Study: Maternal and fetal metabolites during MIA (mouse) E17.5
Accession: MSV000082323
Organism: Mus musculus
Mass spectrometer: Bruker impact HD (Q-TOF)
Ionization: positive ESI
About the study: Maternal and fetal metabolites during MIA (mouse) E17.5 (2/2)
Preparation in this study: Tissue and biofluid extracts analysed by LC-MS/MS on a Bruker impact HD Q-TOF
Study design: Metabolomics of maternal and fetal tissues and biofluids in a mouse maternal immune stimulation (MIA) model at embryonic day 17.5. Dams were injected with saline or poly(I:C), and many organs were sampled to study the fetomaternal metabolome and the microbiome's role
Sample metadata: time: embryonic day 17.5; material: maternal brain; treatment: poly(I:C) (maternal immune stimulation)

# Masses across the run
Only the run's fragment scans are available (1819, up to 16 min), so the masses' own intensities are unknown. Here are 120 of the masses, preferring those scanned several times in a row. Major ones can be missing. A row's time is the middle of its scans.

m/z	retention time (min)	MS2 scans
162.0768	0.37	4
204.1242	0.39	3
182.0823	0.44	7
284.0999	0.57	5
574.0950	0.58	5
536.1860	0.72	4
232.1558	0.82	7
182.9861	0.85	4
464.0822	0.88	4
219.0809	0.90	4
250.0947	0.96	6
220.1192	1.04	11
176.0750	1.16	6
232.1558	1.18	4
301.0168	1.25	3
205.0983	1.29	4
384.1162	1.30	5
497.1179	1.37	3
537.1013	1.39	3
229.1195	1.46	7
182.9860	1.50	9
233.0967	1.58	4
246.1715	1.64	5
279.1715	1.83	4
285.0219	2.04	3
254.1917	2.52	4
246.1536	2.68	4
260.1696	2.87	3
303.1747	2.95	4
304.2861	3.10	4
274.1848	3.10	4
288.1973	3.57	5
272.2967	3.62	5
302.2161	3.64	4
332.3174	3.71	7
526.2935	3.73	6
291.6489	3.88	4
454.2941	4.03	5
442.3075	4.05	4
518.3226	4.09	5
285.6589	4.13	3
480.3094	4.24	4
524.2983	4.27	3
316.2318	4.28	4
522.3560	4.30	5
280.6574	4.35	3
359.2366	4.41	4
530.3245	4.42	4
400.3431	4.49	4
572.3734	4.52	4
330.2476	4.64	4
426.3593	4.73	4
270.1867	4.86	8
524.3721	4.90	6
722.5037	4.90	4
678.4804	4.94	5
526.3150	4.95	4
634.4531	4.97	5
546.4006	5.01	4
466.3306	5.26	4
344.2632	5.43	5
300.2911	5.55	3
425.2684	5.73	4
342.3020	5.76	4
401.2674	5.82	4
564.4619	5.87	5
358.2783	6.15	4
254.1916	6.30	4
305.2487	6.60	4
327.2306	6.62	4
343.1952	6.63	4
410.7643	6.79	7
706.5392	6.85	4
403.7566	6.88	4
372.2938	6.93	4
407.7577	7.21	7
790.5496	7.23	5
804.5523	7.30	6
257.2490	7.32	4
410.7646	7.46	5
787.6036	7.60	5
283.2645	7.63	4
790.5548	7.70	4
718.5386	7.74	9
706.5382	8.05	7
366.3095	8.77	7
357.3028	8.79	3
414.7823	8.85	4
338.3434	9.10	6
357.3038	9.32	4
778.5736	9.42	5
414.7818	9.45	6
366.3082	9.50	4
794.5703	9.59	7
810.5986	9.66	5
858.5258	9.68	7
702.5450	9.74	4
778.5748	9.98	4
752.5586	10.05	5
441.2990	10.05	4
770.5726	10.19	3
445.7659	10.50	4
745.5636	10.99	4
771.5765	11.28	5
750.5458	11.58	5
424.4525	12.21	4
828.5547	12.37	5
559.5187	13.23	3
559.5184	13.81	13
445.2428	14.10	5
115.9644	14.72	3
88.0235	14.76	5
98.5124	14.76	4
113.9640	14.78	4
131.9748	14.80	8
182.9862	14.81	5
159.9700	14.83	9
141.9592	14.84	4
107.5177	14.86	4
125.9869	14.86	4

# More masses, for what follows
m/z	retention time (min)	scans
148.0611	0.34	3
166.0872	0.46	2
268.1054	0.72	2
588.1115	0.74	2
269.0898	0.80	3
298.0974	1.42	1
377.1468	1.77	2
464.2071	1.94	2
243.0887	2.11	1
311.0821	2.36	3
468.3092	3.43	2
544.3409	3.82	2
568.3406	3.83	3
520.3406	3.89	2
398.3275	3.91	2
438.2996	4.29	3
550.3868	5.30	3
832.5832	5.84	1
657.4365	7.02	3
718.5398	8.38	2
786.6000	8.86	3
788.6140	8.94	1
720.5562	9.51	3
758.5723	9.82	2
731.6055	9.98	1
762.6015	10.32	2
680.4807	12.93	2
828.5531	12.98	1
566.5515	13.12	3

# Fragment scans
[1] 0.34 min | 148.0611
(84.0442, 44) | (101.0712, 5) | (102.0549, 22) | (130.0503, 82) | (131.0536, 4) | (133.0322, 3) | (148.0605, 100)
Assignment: Putatively glutamic acid (C5H9NO4, [M+H]+): O=C(O)C(N)CCC(=O)O.
Peaks: 84.0442 C4H6NO+ (CH2O2 + H2O lost) | 102.0549 C4H8NO2+ (CH2O2 lost) | 130.0503 C5H8NO3+ (H2O lost) | 148.0605 C5H10NO4+ (precursor)

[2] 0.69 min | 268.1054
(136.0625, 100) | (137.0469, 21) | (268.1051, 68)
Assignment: [M+H]+ of C10H13N5O4, probably Adenosine, Nc1ncnc2c1ncn2C1OC(CO)C(O)C1O. (p = 0.84). Class: Purine nucleosides.
Peaks: 136.0625 C5H6N5+ protonated adenine | 268.1051 C10H14N5O4+ (precursor)
Structure candidates for C10H13N5O4 [M+H]+, most likely first: Adenosine, Nc1ncnc2c1ncn2C1OC(CO)C(O)C1O 0.84 | other 0.16

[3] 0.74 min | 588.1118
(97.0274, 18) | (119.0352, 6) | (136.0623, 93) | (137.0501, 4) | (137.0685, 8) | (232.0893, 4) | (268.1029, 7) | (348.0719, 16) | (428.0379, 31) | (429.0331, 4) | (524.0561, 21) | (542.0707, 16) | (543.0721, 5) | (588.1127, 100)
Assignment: [M+H]+ of C17H27N5O14P2; a weak lead is CCOC1OC(COP(=O)(O)OP(=O)(O)OCC2OC(n3cnc4c(N)ncnc43)C(O)C2O)C(O)C1O or something close to it. (p = 0.53). Class: Purine nucleotides.
Peaks: 119.0352 C5H3N4+ | 524.0561 C15H20N5O12P2+ | 542.0707 C15H22N5O13P2+ (C2H6O lost)
Structure candidates for C17H27N5O14P2 [M+H]+, most likely first: CCOC1OC(COP(=O)(O)OP(=O)(O)OCC2OC(n3cnc4c(N)ncnc43)C(O)C2O)C(O)C1O 0.42 | other 0.58

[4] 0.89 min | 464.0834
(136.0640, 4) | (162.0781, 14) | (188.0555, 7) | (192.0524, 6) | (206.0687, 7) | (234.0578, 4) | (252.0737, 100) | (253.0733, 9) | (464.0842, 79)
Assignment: 2-[[9-[(2S,3S,4R,5R)-3,4-dihydroxy-5-(phosphonooxymethyl)oxolan-2-yl]purin-6-yl]amino]butanedioic acid, C14H18N5O11P, [M+H]+, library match (level 2). SMILES O=C(O)CC(Nc1ncnc2c1ncn2C1OC(COP(=O)(O)O)C(O)C1O)C(=O)O

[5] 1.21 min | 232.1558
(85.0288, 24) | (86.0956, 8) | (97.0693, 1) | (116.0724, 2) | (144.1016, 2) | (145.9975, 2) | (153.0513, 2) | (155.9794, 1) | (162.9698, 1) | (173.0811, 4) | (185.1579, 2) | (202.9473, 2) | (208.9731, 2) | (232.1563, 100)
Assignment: Level 3: CAR 4:0 | C11H21NO4 | [M+H]+.
Peaks: 85.0288 C4H5O2+ | 86.0956 C5H12N+ | 144.1016 C7H14NO2+ (C4H8O2 lost) | 173.0811 C8H13O4+ (C3H9N lost) | 232.1563 C11H22NO4+ (precursor)

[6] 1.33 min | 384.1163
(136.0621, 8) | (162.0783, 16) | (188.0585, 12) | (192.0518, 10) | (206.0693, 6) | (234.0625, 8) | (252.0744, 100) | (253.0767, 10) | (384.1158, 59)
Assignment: Putatively S-N6-succinyladenosine (C14H17N5O8, [M+H]+): OC1C(CO)OC(n2cnc3c(NC(CC(=O)O)C(=O)O)ncnc32)C1O.
Peaks: 136.0621 C5H6N5+ protonated adenine | 162.0783 C7H8N5+ | 188.0585 C10H8N2O2+• | 192.0518 C7H6N5O2+ | 384.1158 C14H18N5O8+ (precursor)

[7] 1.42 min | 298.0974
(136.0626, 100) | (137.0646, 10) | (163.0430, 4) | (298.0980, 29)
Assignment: [M+H]+ of C11H15N5O3S: 5'-methylthioadenosine, CSCC1OC(n2cnc3c(N)ncnc32)C(O)C1O, or an isomer much like it. (p = 0.95).
Peaks: 136.0626 C5H6N5+ | 298.0980 C11H16N5O3S+ (precursor)
Structure candidates for C11H15N5O3S [M+H]+, most likely first: 5'-methylthioadenosine, CSCC1OC(n2cnc3c(N)ncnc32)C(O)C1O 0.47 | other 0.53

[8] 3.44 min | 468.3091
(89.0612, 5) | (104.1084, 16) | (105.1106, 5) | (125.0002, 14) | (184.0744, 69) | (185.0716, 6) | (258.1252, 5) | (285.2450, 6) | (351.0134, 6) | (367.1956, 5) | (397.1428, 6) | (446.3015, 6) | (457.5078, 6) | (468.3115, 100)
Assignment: Level 3: LPC 14:0 | C22H46NO7P | [M+H]+.
Peaks: 125.0002 C2H6O4P+ | 468.3115 C22H47NO7P+ (precursor)

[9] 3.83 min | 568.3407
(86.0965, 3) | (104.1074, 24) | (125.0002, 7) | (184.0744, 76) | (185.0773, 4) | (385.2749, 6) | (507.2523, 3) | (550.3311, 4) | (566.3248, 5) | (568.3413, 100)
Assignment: LPC 22:6, C30H50NO7P, [M+H]+; lysophosphatidylcholine by its class-specific fragments.
Peaks: 86.0965 C5H12N+ | 104.1074 C5H14NO+ | 125.0002 C2H6O4P+ | 385.2749 C25H37O3+ | 550.3311 C30H49NO6P+ (H2O lost) | 568.3413 C30H51NO7P+ (precursor)

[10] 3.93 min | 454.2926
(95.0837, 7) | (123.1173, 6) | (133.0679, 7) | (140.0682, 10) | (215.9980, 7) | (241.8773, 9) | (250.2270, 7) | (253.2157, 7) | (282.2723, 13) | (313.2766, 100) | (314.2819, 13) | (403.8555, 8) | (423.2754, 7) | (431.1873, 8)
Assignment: LPE 16:0, C21H44NO7P, [M+H]+; lysophosphatidylethanolamine by its class-specific fragments.
Peaks: 123.1173 C9H15+ | 253.2157 C16H29O2+

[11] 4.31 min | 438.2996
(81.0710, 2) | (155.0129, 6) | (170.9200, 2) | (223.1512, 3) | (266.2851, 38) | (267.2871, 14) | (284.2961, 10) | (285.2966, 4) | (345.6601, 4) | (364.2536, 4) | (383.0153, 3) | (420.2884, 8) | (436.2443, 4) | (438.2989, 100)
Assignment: A weak lead: LPE O-16:1, C21H44NO6P, [M+H]+. (p = 0.62).
Peaks: 81.0710 C6H9+ | 266.2851 C18H36N+ | 284.2961 C18H38NO+ | 420.2884 C21H43NO5P+ (H2O lost) | 438.2989 C21H45NO6P+ (precursor)

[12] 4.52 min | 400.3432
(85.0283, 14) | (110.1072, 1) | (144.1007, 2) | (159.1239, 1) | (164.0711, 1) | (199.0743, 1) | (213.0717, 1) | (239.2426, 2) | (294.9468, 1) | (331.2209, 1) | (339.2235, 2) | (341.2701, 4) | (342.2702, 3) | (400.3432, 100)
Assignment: acylcarnitine; CAR 16:0; C23H45NO4; [M+H]+.
Peaks: 85.0283 C4H5O2+ | 144.1007 C7H14NO2+ | 341.2701 C20H37O4+ (C3H9N lost) | 400.3432 C23H46NO4+ (precursor)

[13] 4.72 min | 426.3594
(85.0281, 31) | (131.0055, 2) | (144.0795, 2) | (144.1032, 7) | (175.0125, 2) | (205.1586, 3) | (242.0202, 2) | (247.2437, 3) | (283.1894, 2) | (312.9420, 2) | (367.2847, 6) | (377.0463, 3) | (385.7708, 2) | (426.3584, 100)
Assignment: Lipid: CAR 18:1 (C25H47NO4, [M+H]+).
Peaks: 85.0281 C4H5O2+ | 205.1586 C14H21O+ | 247.2437 C18H31+ | 283.1894 C16H27O4+ | 367.2847 C22H39O4+ (C3H9N lost) | 426.3584 C25H48NO4+ (precursor)

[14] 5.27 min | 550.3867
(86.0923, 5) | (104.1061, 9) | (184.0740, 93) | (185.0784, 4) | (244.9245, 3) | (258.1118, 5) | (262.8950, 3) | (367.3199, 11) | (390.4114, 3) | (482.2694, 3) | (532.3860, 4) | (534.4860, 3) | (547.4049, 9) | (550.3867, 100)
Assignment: Lipid: LPC 20:1 (C28H56NO7P, [M+H]+). The chain is known only by its carbons and double bonds.
Peaks: 104.1061 C5H14NO+ | 184.0740 C5H15NO4P+ | 367.3199 C23H43O3+ | 550.3867 C28H57NO7P+ (precursor)

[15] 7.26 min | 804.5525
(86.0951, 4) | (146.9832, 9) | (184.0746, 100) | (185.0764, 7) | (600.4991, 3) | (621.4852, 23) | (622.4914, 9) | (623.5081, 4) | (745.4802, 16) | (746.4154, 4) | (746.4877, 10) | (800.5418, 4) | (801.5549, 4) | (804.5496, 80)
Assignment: [M+H]+ of PC 38:7, C46H78NO8P. (p = 0.91).
Peaks: 146.9832 C4H4O4P+ | 745.4802 C43H70O8P+ (C3H9N lost) | 746.4877 C43H71O8P+• | 804.5496 C46H79NO8P+ (precursor)

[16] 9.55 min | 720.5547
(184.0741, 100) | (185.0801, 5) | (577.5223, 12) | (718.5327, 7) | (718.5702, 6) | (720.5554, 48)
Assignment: Lipid: PC 31:0 (C39H78NO8P, [M+H]+).
Peaks: 184.0741 C5H15NO4P+ | 577.5223 C37H69O4+ | 720.5554 C39H79NO8P+ (precursor)

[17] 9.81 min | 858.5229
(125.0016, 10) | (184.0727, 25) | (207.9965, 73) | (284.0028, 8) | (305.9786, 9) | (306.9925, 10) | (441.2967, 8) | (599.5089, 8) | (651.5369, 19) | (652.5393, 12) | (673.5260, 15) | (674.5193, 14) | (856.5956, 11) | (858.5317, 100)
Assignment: Likely the lipid PS 40:6 (C46H78NO10P, [M+Na]+). (p = 0.74)

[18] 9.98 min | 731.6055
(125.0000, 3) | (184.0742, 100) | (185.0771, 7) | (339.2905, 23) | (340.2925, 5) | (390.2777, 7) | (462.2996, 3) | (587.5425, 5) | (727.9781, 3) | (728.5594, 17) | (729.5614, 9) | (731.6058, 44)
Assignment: [M+H]+ of SM 36:1;O2, C41H83N2O6P (rule-based lipid annotation).
Peaks: 184.0742 C5H15NO4P+ | 731.6058 C41H84N2O6P+ (precursor)

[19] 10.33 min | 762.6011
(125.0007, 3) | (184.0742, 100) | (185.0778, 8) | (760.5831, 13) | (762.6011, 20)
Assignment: phosphatidylcholine; PC 34:0; C42H84NO8P; [M+H]+.
Peaks: 184.0742 C5H15NO4P+ | 762.6011 C42H85NO8P+ (precursor)

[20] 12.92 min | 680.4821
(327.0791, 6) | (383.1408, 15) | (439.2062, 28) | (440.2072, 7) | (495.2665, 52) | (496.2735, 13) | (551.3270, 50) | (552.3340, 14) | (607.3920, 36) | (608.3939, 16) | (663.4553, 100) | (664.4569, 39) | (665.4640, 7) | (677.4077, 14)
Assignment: Likely Tris(2,4-di-tert-butylphenyl)phosphate, CC(C)(C)c1ccc(OP(=O)(Oc2ccc(C(C)(C)C)cc2C(C)(C)C)Oc2ccc(C(C)(C)C)cc2C(C)(C)C)c(C(C)(C)C)c1 or a close isomer (C42H63O4P, [M+NH4]+). (p = 0.84).
Peaks: 383.1408 C22H24O4P+ | 439.2062 C26H32O4P+ | 495.2665 C30H40O4P+ | 496.2735 C30H41O4P+• | 551.3270 C34H48O4P+ | 552.3340 C34H49O4P+• | 607.3920 C38H56O4P+ (C4H11N lost) | 663.4553 C42H64O4P+ (NH3 lost)
Structure candidates for C42H63O4P [M+NH4]+, most likely first: Tris(2,4-di-tert-butylphenyl)phosphate, CC(C)(C)c1ccc(OP(=O)(Oc2ccc(C(C)(C)C)cc2C(C)(C)C)Oc2ccc(C(C)(C)C)cc2C(C)(C)C)c(C(C)(C)C)c1 0.39 | other 0.61

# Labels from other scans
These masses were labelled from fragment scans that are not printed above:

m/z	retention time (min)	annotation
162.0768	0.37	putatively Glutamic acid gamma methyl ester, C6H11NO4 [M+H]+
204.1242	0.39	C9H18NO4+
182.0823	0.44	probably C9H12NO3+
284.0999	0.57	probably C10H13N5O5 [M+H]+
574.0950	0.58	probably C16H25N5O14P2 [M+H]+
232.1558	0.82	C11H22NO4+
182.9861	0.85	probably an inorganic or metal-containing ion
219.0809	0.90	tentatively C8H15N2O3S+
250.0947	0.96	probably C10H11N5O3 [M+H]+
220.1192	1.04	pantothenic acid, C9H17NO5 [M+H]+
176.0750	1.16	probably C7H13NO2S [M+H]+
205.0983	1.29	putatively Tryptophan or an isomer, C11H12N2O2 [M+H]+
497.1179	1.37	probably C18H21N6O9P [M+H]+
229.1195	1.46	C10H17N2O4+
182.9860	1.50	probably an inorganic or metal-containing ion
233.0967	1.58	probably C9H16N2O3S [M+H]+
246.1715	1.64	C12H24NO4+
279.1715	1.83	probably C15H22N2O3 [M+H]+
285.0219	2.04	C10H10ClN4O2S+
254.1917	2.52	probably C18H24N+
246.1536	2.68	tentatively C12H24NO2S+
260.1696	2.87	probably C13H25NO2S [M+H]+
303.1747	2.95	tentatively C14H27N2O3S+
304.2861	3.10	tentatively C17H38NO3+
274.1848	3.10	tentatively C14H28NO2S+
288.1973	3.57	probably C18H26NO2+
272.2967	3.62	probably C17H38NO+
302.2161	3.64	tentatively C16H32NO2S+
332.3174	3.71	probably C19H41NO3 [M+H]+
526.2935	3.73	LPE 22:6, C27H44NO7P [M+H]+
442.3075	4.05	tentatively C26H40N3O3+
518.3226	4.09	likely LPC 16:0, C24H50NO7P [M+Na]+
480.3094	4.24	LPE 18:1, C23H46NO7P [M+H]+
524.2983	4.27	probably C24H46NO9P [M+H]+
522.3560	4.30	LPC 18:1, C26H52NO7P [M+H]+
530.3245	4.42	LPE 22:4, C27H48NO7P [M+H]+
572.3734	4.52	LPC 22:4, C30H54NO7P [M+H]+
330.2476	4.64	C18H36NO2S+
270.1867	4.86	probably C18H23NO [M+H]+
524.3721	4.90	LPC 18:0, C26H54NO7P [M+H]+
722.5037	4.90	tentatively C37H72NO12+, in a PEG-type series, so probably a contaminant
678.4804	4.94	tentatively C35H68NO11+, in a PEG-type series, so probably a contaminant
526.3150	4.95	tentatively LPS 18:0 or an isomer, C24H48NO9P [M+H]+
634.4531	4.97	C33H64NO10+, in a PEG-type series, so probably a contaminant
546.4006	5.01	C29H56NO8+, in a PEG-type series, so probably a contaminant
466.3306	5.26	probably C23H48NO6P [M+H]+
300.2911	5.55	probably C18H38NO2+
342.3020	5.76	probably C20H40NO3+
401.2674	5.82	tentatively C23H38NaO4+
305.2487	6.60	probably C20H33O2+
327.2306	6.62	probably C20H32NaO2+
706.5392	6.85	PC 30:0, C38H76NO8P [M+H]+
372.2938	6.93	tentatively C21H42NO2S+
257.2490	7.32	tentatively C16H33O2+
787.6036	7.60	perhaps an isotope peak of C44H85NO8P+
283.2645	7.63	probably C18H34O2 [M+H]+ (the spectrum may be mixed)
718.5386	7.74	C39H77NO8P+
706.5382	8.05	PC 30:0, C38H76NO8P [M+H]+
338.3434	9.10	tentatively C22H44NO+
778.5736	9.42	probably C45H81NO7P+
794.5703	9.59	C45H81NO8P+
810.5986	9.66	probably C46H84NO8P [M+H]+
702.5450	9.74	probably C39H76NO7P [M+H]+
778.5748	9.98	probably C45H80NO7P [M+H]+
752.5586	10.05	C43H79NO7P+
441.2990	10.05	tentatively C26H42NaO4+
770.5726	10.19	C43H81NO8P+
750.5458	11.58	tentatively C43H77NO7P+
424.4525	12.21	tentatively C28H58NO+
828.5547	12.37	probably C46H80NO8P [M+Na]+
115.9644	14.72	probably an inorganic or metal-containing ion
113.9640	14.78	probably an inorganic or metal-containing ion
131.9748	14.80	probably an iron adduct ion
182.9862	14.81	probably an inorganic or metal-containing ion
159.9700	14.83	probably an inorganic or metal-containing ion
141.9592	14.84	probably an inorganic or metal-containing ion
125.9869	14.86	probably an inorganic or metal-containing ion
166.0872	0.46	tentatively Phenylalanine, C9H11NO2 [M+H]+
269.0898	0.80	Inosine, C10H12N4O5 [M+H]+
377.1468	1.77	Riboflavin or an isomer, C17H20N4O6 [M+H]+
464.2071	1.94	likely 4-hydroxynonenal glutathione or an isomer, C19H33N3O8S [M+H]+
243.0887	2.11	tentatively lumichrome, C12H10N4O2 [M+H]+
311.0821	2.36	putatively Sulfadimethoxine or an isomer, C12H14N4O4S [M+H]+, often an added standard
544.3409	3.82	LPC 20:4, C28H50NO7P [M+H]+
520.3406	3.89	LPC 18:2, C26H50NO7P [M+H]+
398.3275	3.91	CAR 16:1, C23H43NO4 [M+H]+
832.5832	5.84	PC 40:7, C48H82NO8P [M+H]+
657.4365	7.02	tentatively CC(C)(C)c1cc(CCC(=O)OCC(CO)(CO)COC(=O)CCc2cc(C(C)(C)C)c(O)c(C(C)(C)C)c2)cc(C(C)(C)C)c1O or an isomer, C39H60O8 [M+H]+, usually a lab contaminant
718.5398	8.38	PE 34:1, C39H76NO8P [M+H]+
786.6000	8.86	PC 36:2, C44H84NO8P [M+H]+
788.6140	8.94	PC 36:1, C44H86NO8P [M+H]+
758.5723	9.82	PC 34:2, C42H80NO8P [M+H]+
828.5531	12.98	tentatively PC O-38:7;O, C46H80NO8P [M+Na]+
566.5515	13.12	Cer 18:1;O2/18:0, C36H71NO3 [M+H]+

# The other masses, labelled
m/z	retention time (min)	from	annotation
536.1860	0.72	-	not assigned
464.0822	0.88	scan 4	putatively 2-[[9-[(2S,3S,4R,5R)-3,4-dihydroxy-5-(phosphonooxymethyl)oxolan-2-yl]purin-6-yl]amino]butanedioic acid, C14H18N5O11P [M+H]+
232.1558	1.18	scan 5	CAR 4:0, C11H21NO4 [M+H]+
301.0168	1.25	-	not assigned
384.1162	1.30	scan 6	putatively S-N6-succinyladenosine, C14H17N5O8 [M+H]+
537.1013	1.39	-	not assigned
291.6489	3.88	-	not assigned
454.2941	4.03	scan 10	LPE 16:0, C21H44NO7P [M+H]+
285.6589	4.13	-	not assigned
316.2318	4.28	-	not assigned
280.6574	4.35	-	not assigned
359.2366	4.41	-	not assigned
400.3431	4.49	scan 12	CAR 16:0, C23H45NO4 [M+H]+
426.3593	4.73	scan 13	CAR 18:1, C25H47NO4 [M+H]+
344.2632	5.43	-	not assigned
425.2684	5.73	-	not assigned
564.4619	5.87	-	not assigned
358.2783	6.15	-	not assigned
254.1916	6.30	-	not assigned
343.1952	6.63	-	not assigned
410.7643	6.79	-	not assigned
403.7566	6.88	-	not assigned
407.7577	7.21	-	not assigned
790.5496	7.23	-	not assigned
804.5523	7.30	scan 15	PC 38:7, C46H78NO8P [M+H]+
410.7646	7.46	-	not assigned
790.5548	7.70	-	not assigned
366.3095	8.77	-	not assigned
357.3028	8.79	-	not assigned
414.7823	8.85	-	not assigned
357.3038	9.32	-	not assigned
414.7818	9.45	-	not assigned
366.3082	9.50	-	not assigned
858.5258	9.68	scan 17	likely PS 40:6, C46H78NO10P [M+Na]+
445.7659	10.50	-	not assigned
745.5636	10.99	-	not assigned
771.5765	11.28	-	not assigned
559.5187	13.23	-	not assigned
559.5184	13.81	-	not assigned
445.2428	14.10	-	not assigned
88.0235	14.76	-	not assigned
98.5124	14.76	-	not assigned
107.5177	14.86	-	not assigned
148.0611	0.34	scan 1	putatively glutamic acid, C5H9NO4 [M+H]+
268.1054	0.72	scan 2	likely Adenosine, C10H13N5O4 [M+H]+
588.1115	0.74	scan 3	tentatively CCOC1OC(COP(=O)(O)OP(=O)(O)OCC2OC(n3cnc4c(N)ncnc43)C(O)C2O)C(O)C1O or an isomer, C17H27N5O14P2 [M+H]+
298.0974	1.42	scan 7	5'-methylthioadenosine or an isomer, C11H15N5O3S [M+H]+
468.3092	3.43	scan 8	LPC 14:0, C22H46NO7P [M+H]+
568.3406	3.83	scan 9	LPC 22:6, C30H50NO7P [M+H]+
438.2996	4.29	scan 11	tentatively LPE O-16:1, C21H44NO6P [M+H]+
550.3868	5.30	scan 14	LPC 20:1, C28H56NO7P [M+H]+
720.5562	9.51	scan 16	PC 31:0, C39H78NO8P [M+H]+
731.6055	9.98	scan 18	SM 36:1;O2, C41H83N2O6P [M+H]+
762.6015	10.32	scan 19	PC 34:0, C42H84NO8P [M+H]+
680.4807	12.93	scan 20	likely Tris(2,4-di-tert-butylphenyl)phosphate or an isomer, C42H63O4P [M+NH4]+, usually a lab contaminant

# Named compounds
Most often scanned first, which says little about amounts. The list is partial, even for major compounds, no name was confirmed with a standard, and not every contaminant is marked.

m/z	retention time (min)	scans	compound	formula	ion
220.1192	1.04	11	pantothenic acid	C9H17NO5	[M+H]+
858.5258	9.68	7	likely PS 40:6	C46H78NO10P	[M+Na]+
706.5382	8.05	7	PC 30:0	C38H76NO8P	[M+H]+
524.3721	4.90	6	LPC 18:0	C26H54NO7P	[M+H]+
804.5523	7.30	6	PC 38:7	C46H78NO8P	[M+H]+
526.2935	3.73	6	LPE 22:6	C27H44NO7P	[M+H]+
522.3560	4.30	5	LPC 18:1	C26H52NO7P	[M+H]+
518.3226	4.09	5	likely LPC 16:0	C24H50NO7P	[M+Na]+
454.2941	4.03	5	LPE 16:0	C21H44NO7P	[M+H]+
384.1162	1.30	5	putatively S-N6-succinyladenosine	C14H17N5O8	[M+H]+
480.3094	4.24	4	LPE 18:1	C23H46NO7P	[M+H]+
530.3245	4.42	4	LPE 22:4	C27H48NO7P	[M+H]+
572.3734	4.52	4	LPC 22:4	C30H54NO7P	[M+H]+
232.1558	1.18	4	CAR 4:0	C11H21NO4	[M+H]+
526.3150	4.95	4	tentatively LPS 18:0 or an isomer	C24H48NO9P	[M+H]+
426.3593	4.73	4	CAR 18:1	C25H47NO4	[M+H]+
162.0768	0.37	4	putatively Glutamic acid gamma methyl ester	C6H11NO4	[M+H]+
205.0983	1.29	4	putatively Tryptophan or an isomer	C11H12N2O2	[M+H]+
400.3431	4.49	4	CAR 16:0	C23H45NO4	[M+H]+
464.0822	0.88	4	putatively 2-[[9-[(2S,3S,4R,5R)-3,4-dihydroxy-5-(phosphonooxymethyl)oxolan-2-yl]purin-6-yl]amino]butanedioic acid	C14H18N5O11P	[M+H]+
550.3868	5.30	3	LPC 20:1	C28H56NO7P	[M+H]+
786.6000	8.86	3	PC 36:2	C44H84NO8P	[M+H]+
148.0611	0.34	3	putatively glutamic acid	C5H9NO4	[M+H]+
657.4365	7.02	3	tentatively CC(C)(C)c1cc(CCC(=O)OCC(CO)(CO)COC(=O)CCc2cc(C(C)(C)C)c(O)c(C(C)(C)C)c2)cc(C(C)(C)C)c1O or an isomer, usually a lab contaminant	C39H60O8	[M+H]+
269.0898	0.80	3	Inosine	C10H12N4O5	[M+H]+
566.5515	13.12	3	Cer 18:1;O2/18:0	C36H71NO3	[M+H]+
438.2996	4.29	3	tentatively LPE O-16:1	C21H44NO6P	[M+H]+
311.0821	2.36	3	putatively Sulfadimethoxine or an isomer, often an added standard	C12H14N4O4S	[M+H]+
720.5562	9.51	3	PC 31:0	C39H78NO8P	[M+H]+
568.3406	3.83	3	LPC 22:6	C30H50NO7P	[M+H]+
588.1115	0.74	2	tentatively CCOC1OC(COP(=O)(O)OP(=O)(O)OCC2OC(n3cnc4c(N)ncnc43)C(O)C2O)C(O)C1O or an isomer	C17H27N5O14P2	[M+H]+
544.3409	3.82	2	LPC 20:4	C28H50NO7P	[M+H]+
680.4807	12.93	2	likely Tris(2,4-di-tert-butylphenyl)phosphate or an isomer, usually a lab contaminant	C42H63O4P	[M+NH4]+
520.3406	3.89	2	LPC 18:2	C26H50NO7P	[M+H]+
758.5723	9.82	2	PC 34:2	C42H80NO8P	[M+H]+
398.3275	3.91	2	CAR 16:1	C23H43NO4	[M+H]+
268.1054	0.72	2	likely Adenosine	C10H13N5O4	[M+H]+
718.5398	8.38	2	PE 34:1	C39H76NO8P	[M+H]+
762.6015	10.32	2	PC 34:0	C42H84NO8P	[M+H]+
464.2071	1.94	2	likely 4-hydroxynonenal glutathione or an isomer	C19H33N3O8S	[M+H]+
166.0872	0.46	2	tentatively Phenylalanine	C9H11NO2	[M+H]+
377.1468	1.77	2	Riboflavin or an isomer	C17H20N4O6	[M+H]+
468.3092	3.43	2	LPC 14:0	C22H46NO7P	[M+H]+
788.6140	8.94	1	PC 36:1	C44H86NO8P	[M+H]+
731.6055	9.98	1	SM 36:1;O2	C41H83N2O6P	[M+H]+
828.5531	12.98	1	tentatively PC O-38:7;O	C46H80NO8P	[M+Na]+
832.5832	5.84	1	PC 40:7	C48H82NO8P	[M+H]+
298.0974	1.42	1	5'-methylthioadenosine or an isomer	C11H15N5O3S	[M+H]+
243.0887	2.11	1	tentatively lumichrome	C12H10N4O2	[M+H]+